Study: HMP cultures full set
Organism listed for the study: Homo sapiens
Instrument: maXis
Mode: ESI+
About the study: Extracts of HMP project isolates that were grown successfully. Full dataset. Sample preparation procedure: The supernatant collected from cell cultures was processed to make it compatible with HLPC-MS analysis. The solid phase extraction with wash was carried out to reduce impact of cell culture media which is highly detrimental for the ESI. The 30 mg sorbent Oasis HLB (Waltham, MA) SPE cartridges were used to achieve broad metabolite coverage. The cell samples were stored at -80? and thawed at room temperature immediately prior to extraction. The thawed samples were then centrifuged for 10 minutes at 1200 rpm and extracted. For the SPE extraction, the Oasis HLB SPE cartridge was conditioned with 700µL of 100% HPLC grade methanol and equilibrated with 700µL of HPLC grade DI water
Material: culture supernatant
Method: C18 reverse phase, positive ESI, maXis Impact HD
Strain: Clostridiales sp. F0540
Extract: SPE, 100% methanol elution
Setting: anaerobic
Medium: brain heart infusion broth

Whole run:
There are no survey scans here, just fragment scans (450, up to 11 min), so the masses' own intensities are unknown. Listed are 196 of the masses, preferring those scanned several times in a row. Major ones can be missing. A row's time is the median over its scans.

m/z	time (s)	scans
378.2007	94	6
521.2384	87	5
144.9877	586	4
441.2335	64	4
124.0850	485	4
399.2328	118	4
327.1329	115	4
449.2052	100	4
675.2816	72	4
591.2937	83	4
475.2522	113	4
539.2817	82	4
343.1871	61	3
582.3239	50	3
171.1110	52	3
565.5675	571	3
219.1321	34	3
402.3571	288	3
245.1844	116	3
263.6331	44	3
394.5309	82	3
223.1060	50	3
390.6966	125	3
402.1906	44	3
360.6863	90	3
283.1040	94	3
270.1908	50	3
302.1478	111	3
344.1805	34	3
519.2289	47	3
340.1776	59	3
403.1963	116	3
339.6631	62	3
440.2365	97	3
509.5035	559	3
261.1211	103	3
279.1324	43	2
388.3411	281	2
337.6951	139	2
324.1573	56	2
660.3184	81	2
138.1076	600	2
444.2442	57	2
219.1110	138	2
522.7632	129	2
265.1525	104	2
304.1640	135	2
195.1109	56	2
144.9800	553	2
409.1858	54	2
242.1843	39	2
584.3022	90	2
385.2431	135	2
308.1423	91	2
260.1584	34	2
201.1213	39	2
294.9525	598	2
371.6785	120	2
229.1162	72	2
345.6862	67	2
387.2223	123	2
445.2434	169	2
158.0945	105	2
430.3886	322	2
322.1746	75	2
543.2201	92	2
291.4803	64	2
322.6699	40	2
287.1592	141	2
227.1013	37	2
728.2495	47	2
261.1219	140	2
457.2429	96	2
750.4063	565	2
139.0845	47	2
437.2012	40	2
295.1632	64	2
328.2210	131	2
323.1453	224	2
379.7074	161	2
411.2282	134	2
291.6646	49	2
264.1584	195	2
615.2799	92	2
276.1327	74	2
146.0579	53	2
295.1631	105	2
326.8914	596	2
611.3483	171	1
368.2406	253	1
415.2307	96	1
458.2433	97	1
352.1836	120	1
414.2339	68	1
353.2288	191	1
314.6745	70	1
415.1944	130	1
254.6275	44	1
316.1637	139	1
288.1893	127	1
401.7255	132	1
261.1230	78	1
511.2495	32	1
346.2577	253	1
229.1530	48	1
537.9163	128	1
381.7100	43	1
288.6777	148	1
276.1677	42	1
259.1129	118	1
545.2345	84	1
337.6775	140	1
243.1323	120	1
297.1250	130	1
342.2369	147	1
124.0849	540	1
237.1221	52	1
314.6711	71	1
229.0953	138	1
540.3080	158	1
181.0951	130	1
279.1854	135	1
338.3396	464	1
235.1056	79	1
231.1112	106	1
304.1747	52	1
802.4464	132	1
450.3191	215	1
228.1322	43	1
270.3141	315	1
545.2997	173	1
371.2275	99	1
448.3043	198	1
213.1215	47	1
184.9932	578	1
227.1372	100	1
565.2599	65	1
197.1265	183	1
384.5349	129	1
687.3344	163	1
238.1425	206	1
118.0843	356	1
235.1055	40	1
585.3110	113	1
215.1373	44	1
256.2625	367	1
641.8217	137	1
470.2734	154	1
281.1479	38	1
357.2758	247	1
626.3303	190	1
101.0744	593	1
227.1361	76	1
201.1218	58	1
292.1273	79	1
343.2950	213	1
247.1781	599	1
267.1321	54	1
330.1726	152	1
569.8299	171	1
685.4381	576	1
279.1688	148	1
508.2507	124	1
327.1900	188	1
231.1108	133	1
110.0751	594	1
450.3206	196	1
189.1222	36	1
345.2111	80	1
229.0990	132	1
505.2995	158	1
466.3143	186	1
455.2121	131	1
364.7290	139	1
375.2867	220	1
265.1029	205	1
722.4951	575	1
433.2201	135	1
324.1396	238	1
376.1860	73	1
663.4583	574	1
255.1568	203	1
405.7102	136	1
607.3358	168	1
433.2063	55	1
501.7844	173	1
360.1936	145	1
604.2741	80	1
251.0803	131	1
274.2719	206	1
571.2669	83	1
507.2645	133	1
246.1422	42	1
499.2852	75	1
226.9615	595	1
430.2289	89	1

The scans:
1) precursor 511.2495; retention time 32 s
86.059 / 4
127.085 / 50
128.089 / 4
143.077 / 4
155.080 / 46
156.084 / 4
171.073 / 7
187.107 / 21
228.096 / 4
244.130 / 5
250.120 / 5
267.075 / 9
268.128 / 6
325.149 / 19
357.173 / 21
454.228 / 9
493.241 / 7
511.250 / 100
[M+H]+ of C22H34N6O8; a weak lead is CC(NC(=O)C1CCCN1C(=O)CNC(=O)C1CC(O)CN1C(=O)C1CCCN1C(=O)CN)C(=O)O or something close to it. Likely class: Polypeptides.
Peaks:
155.080 C7H11N2O2+
187.107 C8H15N2O3+
228.096 C9H14N3O4+
267.075 C15H11N2O3+
268.128 C12H18N3O4+
325.149 C14H21N4O5+
454.228 C20H32N5O7+
493.241 C22H33N6O7+
511.250 precursor

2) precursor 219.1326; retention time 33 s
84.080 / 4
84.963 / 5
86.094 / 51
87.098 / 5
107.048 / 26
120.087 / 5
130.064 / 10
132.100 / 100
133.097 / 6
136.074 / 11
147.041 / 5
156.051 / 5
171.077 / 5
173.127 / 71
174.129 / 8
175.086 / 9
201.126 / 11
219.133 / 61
[M+H]+ of C9H18N2O4; a weak lead is Serylleucine, CC(C)CC(NC(=O)C(N)CO)C(=O)O or something close to it. Likely class: Carboxylic acids and derivatives.
Peaks:
84.080 C5H10N+
107.048 C7H7O+
130.064 C9H8N+
132.100 C6H14NO2+
133.097 C5H13N2O2+
147.041 C4H7N2O4+
171.077 C7H11N2O3+
219.133 precursor

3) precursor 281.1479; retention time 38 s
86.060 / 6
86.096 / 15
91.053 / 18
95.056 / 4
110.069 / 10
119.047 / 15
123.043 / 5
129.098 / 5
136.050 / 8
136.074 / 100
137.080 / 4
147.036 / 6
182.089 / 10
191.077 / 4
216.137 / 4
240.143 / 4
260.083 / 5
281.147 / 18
[M+H]+ of C14H20N2O4; a weak lead is Tyrosyl-Valine, CC(C)C(NC(=O)C(N)Cc1ccc(O)cc1)C(=O)O or something close to it. Likely class: Carboxylic acids and derivatives.
Structure candidates for C14H20N2O4 [M+H]+, most likely first:
Tyrosyl-Valine, CC(C)C(NC(=O)C(N)Cc1ccc(O)cc1)C(=O)O (0.21)
CCCC(N)C(=O)NC(Cc1ccc(O)cc1)C(=O)O (0.03)
other (0.76)
Peaks:
86.060 C4H8NO+
86.096 C5H12N+
91.053 C7H7+
123.043 C7H7O2+
281.147 precursor

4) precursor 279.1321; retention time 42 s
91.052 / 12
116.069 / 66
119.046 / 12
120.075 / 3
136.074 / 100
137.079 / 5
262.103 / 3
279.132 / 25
Likely tyrosyl-proline, NC(Cc1ccc(O)cc1)C(=O)N1CCCC1C(=O)O or a close isomer (C14H18N2O4, [M+H]+). Likely class: Carboxylic acids and derivatives. This scan alone may not settle the call.
Structure candidates for C14H18N2O4 [M+H]+, most likely first:
tyrosyl-proline, NC(Cc1ccc(O)cc1)C(=O)N1CCCC1C(=O)O (0.45)
other (0.55)
Peaks:
119.046 C3H7N2O3+
136.074 C8H10NO+
279.132 precursor

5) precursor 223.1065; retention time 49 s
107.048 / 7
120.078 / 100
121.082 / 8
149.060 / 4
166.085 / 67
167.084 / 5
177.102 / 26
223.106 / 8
[M+H]+ of Glycyl-L-phenylalanine (C11H14N2O3); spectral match. NCC(=O)NC(Cc1ccccc1)C(=O)O. Belongs to Carboxylic acids and derivatives.
Peaks:
149.060 C9H9O2+
166.085 C9H12NO2+
177.102 C10H13N2O+
223.106 precursor

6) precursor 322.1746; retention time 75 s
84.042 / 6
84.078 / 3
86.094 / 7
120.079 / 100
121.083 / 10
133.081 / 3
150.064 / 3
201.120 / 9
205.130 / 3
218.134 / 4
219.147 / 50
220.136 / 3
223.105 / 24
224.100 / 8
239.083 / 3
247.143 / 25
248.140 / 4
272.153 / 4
Likely Val-Phe-Gly, CC(C)C(N)C(=O)NC(Cc1ccccc1)C(=O)NCC(=O)O or a close isomer (C16H23N3O4, [M+H]+). Likely class: Polypeptides.
Peaks:
219.147 C13H19N2O+
247.143 C14H19N2O2+

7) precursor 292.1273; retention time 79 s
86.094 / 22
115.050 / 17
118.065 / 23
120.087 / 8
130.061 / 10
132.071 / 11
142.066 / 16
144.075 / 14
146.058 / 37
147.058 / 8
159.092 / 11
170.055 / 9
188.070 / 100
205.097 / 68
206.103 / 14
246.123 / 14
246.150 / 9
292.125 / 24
[M+H]+ of C14H17N3O4; a weak lead is NC(CO)C(=O)NC(Cc1c[nH]c2ccccc12)C(=O)O or something close to it. Likely class: Carboxylic acids and derivatives.
Peaks:
115.050 C4H7N2O2+
118.065 C8H8N+
130.061 C4H8N3O2+
146.058 C9H8NO+
159.092 C10H11N2+
170.055 C6H8N3O3+
188.070 C11H10NO2+
205.097 C11H13N2O2+
206.103 C11H14N2O2+•
246.123 C13H16N3O2+

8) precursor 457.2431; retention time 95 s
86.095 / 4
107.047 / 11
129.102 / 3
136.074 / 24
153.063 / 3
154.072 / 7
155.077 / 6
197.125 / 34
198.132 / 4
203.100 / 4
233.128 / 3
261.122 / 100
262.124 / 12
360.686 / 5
[M+H]+ of C24H32N4O5; a weak lead is Mabetailiamide, CC(C)C1NC(=O)C2CCCN2C(=O)C(Cc2ccc(O)cc2)NC(=O)C2CCCN2C1=O or something close to it. Likely class: Carboxylic acids and derivatives.
Peaks:
86.095 C5H12N+
107.047 C5H5N3+•
197.125 C5H17N4O4+
261.122 C14H17N2O3+

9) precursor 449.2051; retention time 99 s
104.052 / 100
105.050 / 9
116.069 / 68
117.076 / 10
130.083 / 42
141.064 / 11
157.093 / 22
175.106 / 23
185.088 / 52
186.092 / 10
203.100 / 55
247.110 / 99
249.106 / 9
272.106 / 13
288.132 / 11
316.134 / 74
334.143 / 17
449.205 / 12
Likely CSCCC(NC(=O)C(NC(=O)C(N)C(C)O)C(C)O)C(=O)N1CCCC1C(=O)O or a close isomer (C18H32N4O7S, [M+H]+). Likely class: Carboxylic acids and derivatives.
Peaks:
104.052 C4H10NS+
116.069 C5H10NO2+
247.110 C10H19N2O3S+
249.106 C9H17N2O6+
272.106 C11H18N3O3S+
288.132 C15H18N3O3+
334.143 C13H24N3O5S+
449.205 precursor

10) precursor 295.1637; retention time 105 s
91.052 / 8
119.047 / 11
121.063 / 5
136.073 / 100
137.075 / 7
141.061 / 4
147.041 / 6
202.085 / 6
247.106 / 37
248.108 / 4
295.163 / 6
Likely H-Tyr-Leu-OH, CC(C)CC(NC(=O)C(N)Cc1ccc(O)cc1)C(=O)O or a close isomer (C15H22N2O4, [M+H]+). Likely class: Carboxylic acids and derivatives.
Peaks:
121.063 C8H9O+
202.085 C12H12NO2+
247.106 C13H15N2O3+
295.163 precursor

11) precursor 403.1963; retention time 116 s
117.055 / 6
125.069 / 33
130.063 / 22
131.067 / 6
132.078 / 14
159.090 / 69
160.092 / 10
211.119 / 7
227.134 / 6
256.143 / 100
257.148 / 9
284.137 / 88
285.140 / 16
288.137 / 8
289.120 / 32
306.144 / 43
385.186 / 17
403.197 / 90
[M+H]+ of C20H26N4O5; a weak lead is CC(O)C(NC(=O)C(Cc1c[nH]c2ccccc12)NC(=O)C1CCCN1)C(=O)O or something close to it. Likely class: Carboxylic acids and derivatives.
Peaks:
117.055 C5H9O3+
125.069 C6H9N2O+
211.119 C9H15N4O2+
227.134 C6H19N4O5+
256.143 C15H18N3O+
284.137 C16H18N3O2+
306.144 C15H20N3O4+
385.186 C20H25N4O4+
403.197 precursor

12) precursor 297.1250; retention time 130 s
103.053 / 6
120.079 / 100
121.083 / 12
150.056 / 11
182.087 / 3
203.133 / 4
Likely H-Phe-Met-OH, CSCCC(NC(=O)C(N)Cc1ccccc1)C(=O)O or a close isomer (C14H20N2O3S, [M+H]+). Likely class: Carboxylic acids and derivatives.
Structure candidates for C14H20N2O3S [M+H]+, most likely first:
H-Phe-Met-OH, CSCCC(NC(=O)C(N)Cc1ccccc1)C(=O)O (0.48)
other (0.52)
Peaks:
103.053 C8H7+
150.056 C8H8NO2+

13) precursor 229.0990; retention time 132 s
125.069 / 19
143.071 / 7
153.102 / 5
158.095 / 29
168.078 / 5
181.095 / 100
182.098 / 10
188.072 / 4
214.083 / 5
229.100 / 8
[M+H]+ of C10H16N2O2S; a weak lead is cyclo(methionylpropyl), CSCCC1NC(=O)C2CCCN2C1=O or something close to it. Likely class: Carboxylic acids and derivatives.
Peaks:
125.069 C6H9N2O+
153.102 C8H13N2O+
181.095 C9H13N2O2+
188.072 C8H14NO2S+
229.100 precursor

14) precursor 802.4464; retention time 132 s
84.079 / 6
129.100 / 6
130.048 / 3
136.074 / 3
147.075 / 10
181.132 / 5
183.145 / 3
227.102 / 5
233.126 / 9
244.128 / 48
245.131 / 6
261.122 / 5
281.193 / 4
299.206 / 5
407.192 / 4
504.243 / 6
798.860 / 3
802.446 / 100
[M+H]+ of C38H59N9O10; a weak lead is CC(NC(=O)C(N)CCCCN)C(=O)NC(C(=O)N1CCCC1C(=O)NC(Cc1ccc(O)cc1)C(=O)N1CCCC1C(=O)NC(CCC(N)=O)C(=O)O)C(C)C or something close to it. Likely class: Carboxylic acids and derivatives.
Peaks:
261.122 C14H17N2O3+
802.446 precursor

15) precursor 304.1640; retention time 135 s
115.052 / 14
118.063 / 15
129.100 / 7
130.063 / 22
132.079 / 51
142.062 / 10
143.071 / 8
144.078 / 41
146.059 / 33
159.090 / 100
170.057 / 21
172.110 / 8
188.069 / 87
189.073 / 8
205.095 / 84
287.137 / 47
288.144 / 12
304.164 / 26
[M+H]+ of C16H21N3O3; a weak lead is Val-trp, CC(C)C(N)C(=O)NC(Cc1c[nH]c2ccccc12)C(=O)O or something close to it. Likely class: Carboxylic acids and derivatives.
Peaks:
132.079 C9H10N+
143.071 C7H11O3+
146.059 C9H8NO+
159.090 C10H11N2+
188.069 C11H10NO2+
205.095 C11H13N2O2+
287.137 C16H19N2O3+
288.144 C16H20N2O3+•
304.164 precursor

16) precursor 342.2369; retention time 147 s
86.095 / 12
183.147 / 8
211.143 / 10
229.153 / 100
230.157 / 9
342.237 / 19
Level 2: diprotin A | C17H31N3O4 | [M+H]+ | CCC(C)C(N)C(=O)N1CCCC1C(=O)NC(C(=O)O)C(C)CC A positional isomer or stereoisomer could give the same spectrum. Class: Organic acids and derivatives / Carboxylic acids and derivatives.
Peaks:
86.095 C5H12N+
183.147 C10H19N2O+
211.143 C11H19N2O2+
229.153 C11H21N2O3+
342.237 precursor

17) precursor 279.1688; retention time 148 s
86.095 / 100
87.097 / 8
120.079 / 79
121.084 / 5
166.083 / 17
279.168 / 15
C15H22N2O3, seen as [M+H]+. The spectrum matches H-Leu-Phe-OH, CC(C)CC(N)C(=O)NC(Cc1ccccc1)C(=O)O (MSI level 2). A positional isomer or stereoisomer could give the same spectrum. Belongs to Organic acids and derivatives / Carboxylic acids and derivatives.
Peaks:
86.095 C5H12N+
279.168 precursor

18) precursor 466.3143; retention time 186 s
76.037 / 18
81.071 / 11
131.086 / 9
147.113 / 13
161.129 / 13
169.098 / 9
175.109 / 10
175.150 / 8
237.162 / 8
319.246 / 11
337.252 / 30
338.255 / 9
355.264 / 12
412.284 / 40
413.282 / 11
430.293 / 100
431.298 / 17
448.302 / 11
[M+H]+ of C26H43NO6; a weak lead is glycohyocholic acid, CC(CCC(=O)NCC(=O)O)C1CCC2C3C(O)C(O)C4CC(O)CCC4(C)C3CCC12C or something close to it. Likely class: Steroids and steroid derivatives.
Peaks:
131.086 C10H11+
237.162 C18H21+
319.246 C17H35O5+
337.252 C24H33O+
355.264 C24H35O2+
412.284 C26H38NO3+
430.293 C26H40NO4+
448.302 C26H42NO5+

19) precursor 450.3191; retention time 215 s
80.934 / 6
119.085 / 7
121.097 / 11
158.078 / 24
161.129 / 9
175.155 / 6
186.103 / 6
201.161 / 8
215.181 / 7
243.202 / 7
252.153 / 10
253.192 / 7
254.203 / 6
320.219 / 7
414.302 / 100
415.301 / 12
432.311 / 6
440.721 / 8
[M+H]+ of C26H43NO5; a weak lead is glycodeoxycholic acid, CC(CCC(=O)NCC(=O)O)C1CCC2C3CCC4CC(O)CCC4(C)C3CC(O)C12C or something close to it. Likely class: Steroids and steroid derivatives.
Structure candidates for C26H43NO5 [M+H]+, most likely first:
glycodeoxycholic acid, CC(CCC(=O)NCC(=O)O)C1CCC2C3CCC4CC(O)CCC4(C)C3CC(O)C12C (0.47)
other (0.53)
Peaks:
119.085 C9H11+
320.219 C19H30NO3+
414.302 C26H40NO3+
432.311 C26H42NO4+

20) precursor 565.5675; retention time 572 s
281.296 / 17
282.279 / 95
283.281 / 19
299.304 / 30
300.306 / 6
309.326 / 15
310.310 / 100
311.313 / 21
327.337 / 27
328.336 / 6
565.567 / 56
Likely N-[2-(hexadecanoylamino)ethyl]octadecanamide, CCCCCCCCCCCCCCCCCC(=O)NCCNC(=O)CCCCCCCCCCCCCCC or a close isomer (C36H72N2O2, [M+H]+). Likely class: Fatty Acyls.
Peaks:
281.296 C18H37N2+
282.279 C18H36NO+
299.304 C18H39N2O+
309.326 C20H41N2+
310.310 C20H40NO+
327.337 C20H43N2O+
565.567 precursor

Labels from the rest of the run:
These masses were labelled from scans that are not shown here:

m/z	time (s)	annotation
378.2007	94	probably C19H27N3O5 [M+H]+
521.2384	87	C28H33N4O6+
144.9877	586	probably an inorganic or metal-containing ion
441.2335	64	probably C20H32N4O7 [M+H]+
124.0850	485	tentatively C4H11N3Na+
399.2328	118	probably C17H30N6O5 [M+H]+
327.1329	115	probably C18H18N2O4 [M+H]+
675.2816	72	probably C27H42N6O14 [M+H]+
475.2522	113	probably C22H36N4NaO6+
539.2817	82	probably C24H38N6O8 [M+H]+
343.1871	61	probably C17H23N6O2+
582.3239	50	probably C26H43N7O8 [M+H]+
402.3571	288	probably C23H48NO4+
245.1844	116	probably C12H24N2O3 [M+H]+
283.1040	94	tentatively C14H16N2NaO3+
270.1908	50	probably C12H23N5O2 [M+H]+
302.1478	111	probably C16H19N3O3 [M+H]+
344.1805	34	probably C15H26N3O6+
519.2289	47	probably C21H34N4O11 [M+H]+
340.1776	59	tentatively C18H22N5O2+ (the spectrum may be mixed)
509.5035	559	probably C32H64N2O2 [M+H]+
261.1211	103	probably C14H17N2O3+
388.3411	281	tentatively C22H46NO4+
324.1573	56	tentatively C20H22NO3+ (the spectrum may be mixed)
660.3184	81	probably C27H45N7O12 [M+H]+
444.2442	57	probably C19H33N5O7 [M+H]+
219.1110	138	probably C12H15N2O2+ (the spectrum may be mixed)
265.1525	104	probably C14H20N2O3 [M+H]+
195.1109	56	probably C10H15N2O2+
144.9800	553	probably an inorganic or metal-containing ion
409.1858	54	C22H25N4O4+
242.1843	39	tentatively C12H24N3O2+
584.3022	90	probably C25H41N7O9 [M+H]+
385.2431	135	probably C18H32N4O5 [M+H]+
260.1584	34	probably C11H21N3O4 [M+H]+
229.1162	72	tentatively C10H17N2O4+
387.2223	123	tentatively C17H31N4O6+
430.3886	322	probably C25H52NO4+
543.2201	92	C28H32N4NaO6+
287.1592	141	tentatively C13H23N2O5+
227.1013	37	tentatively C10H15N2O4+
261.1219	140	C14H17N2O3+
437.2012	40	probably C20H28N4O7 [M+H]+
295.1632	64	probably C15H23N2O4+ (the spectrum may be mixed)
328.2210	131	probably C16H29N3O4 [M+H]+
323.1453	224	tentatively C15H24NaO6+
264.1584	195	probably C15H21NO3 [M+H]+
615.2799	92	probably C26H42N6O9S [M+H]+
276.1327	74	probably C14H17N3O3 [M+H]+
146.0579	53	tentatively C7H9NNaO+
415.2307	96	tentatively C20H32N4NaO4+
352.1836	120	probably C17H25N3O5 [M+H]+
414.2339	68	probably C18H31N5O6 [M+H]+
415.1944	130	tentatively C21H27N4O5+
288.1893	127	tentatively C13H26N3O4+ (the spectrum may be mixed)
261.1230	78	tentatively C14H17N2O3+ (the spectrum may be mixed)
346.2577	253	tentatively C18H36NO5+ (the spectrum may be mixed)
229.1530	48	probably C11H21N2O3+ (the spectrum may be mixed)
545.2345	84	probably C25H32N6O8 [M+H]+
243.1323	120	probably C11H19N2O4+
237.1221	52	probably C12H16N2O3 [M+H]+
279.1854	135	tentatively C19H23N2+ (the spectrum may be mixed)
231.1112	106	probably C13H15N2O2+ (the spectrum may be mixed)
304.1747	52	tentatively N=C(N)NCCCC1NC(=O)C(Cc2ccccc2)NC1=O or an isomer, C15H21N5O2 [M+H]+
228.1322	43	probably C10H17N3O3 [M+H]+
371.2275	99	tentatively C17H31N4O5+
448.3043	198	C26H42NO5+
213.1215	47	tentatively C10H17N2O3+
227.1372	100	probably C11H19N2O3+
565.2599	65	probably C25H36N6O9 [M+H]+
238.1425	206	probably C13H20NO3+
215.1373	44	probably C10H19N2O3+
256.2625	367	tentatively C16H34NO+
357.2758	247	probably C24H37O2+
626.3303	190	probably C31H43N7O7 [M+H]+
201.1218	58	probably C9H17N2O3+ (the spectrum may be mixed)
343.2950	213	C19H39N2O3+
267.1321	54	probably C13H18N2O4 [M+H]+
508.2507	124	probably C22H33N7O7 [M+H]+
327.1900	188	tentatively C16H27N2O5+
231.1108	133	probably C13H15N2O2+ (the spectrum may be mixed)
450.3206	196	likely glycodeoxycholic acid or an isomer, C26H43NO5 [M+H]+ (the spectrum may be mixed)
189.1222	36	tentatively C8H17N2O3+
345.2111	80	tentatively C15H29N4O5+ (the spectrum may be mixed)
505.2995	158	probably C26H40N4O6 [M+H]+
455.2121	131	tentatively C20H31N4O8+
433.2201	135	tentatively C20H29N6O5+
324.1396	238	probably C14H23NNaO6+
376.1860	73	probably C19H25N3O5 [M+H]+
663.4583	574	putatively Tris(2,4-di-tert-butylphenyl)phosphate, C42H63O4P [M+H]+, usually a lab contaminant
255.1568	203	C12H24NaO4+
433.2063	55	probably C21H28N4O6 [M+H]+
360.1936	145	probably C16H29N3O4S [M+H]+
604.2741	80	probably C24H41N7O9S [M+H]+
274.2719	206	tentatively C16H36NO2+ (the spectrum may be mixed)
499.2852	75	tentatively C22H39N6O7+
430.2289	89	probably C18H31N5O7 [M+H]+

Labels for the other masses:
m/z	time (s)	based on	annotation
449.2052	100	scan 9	likely CSCCC(NC(=O)C(NC(=O)C(N)C(C)O)C(C)O)C(=O)N1CCCC1C(=O)O or an isomer, C18H32N4O7S [M+H]+
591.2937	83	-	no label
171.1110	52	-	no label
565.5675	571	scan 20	likely N-[2-(hexadecanoylamino)ethyl]octadecanamide or an isomer, C36H72N2O2 [M+H]+, usually a lab contaminant
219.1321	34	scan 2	tentatively Serylleucine or an isomer, C9H18N2O4 [M+H]+
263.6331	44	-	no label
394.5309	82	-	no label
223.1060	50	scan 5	putatively Glycyl-L-phenylalanine, C11H14N2O3 [M+H]+
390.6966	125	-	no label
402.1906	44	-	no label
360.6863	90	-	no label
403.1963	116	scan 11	tentatively CC(O)C(NC(=O)C(Cc1c[nH]c2ccccc12)NC(=O)C1CCCN1)C(=O)O or an isomer, C20H26N4O5 [M+H]+
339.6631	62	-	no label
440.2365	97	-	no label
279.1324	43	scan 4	likely tyrosyl-proline or an isomer, C14H18N2O4 [M+H]+
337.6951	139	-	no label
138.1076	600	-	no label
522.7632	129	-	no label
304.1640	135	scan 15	tentatively Val-trp or an isomer, C16H21N3O3 [M+H]+
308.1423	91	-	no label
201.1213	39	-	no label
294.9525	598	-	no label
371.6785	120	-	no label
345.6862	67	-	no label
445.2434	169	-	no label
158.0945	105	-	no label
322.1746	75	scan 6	likely Val-Phe-Gly or an isomer, C16H23N3O4 [M+H]+
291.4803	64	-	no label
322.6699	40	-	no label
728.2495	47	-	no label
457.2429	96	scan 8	tentatively Mabetailiamide or an isomer, C24H32N4O5 [M+H]+
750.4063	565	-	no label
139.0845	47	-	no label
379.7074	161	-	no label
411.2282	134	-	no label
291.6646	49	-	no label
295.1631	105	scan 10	likely H-Tyr-Leu-OH or an isomer, C15H22N2O4 [M+H]+
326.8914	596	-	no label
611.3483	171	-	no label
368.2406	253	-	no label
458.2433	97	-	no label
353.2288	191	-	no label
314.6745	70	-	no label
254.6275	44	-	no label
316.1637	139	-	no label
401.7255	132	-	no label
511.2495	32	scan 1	tentatively CC(NC(=O)C1CCCN1C(=O)CNC(=O)C1CC(O)CN1C(=O)C1CCCN1C(=O)CN)C(=O)O or an isomer, C22H34N6O8 [M+H]+
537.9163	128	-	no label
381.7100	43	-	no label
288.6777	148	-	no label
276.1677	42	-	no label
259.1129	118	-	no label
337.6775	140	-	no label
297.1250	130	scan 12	likely H-Phe-Met-OH or an isomer, C14H20N2O3S [M+H]+
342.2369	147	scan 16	putatively diprotin A or an isomer, C17H31N3O4 [M+H]+
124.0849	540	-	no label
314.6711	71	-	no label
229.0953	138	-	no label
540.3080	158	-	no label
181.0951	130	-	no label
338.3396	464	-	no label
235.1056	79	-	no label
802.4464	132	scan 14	tentatively CC(NC(=O)C(N)CCCCN)C(=O)NC(C(=O)N1CCCC1C(=O)NC(Cc1ccc(O)cc1)C(=O)N1CCCC1C(=O)NC(CCC(N)=O)C(=O)O)C(C)C or an isomer, C38H59N9O10 [M+H]+
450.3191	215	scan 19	tentatively glycodeoxycholic acid or an isomer, C26H43NO5 [M+H]+
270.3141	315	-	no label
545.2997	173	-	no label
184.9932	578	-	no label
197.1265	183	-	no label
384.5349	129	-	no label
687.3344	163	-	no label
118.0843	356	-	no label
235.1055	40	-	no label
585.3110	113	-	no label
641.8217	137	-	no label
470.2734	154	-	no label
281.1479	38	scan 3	tentatively Tyrosyl-Valine or an isomer, C14H20N2O4 [M+H]+
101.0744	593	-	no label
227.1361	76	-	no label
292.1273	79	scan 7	tentatively NC(CO)C(=O)NC(Cc1c[nH]c2ccccc12)C(=O)O or an isomer, C14H17N3O4 [M+H]+
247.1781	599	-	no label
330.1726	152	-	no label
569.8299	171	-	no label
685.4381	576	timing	probably [M+Na]+ of the molecule that gives 663.4583 (putatively Tris(2,4-di-tert-butylphenyl)phosphate), usually a lab contaminant
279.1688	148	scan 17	putatively H-Leu-Phe-OH or an isomer, C15H22N2O3 [M+H]+
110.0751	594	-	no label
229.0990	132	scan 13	tentatively cyclo(methionylpropyl) or an isomer, C10H16N2O2S [M+H]+
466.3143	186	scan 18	tentatively glycohyocholic acid or an isomer, C26H43NO6 [M+H]+
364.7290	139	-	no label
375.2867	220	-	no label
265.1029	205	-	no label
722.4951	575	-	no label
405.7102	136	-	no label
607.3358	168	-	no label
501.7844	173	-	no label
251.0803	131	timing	probably [M+Na]+ of the molecule that gives 229.0990 (tentatively cyclo(methionylpropyl) or an isomer)
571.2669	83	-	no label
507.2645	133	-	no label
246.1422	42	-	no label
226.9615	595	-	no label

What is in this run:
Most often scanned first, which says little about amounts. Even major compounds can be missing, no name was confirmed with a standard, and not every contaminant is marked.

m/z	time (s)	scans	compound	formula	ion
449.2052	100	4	likely CSCCC(NC(=O)C(NC(=O)C(N)C(C)O)C(C)O)C(=O)N1CCCC1C(=O)O or an isomer	C18H32N4O7S	[M+H]+
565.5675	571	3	likely N-[2-(hexadecanoylamino)ethyl]octadecanamide or an isomer, usually a lab contaminant	C36H72N2O2	[M+H]+
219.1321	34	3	tentatively Serylleucine or an isomer	C9H18N2O4	[M+H]+
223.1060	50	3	putatively Glycyl-L-phenylalanine	C11H14N2O3	[M+H]+
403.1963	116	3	tentatively CC(O)C(NC(=O)C(Cc1c[nH]c2ccccc12)NC(=O)C1CCCN1)C(=O)O or an isomer	C20H26N4O5	[M+H]+
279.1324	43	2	likely tyrosyl-proline or an isomer	C14H18N2O4	[M+H]+
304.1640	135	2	tentatively Val-trp or an isomer	C16H21N3O3	[M+H]+
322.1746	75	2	likely Val-Phe-Gly or an isomer	C16H23N3O4	[M+H]+
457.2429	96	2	tentatively Mabetailiamide or an isomer	C24H32N4O5	[M+H]+
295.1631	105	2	likely H-Tyr-Leu-OH or an isomer	C15H22N2O4	[M+H]+
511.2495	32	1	tentatively CC(NC(=O)C1CCCN1C(=O)CNC(=O)C1CC(O)CN1C(=O)C1CCCN1C(=O)CN)C(=O)O or an isomer	C22H34N6O8	[M+H]+
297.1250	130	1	likely H-Phe-Met-OH or an isomer	C14H20N2O3S	[M+H]+
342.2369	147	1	putatively diprotin A or an isomer	C17H31N3O4	[M+H]+
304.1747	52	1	tentatively N=C(N)NCCCC1NC(=O)C(Cc2ccccc2)NC1=O or an isomer	C15H21N5O2	[M+H]+
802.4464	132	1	tentatively CC(NC(=O)C(N)CCCCN)C(=O)NC(C(=O)N1CCCC1C(=O)NC(Cc1ccc(O)cc1)C(=O)N1CCCC1C(=O)NC(CCC(N)=O)C(=O)O)C(C)C or an isomer	C38H59N9O10	[M+H]+
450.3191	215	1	tentatively glycodeoxycholic acid or an isomer	C26H43NO5	[M+H]+
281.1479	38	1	tentatively Tyrosyl-Valine or an isomer	C14H20N2O4	[M+H]+
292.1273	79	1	tentatively NC(CO)C(=O)NC(Cc1c[nH]c2ccccc12)C(=O)O or an isomer	C14H17N3O4	[M+H]+
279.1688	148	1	putatively H-Leu-Phe-OH or an isomer	C15H22N2O3	[M+H]+
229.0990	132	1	tentatively cyclo(methionylpropyl) or an isomer	C10H16N2O2S	[M+H]+
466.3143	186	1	tentatively glycohyocholic acid or an isomer	C26H43NO6	[M+H]+
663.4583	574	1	putatively Tris(2,4-di-tert-butylphenyl)phosphate, usually a lab contaminant	C42H63O4P	[M+H]+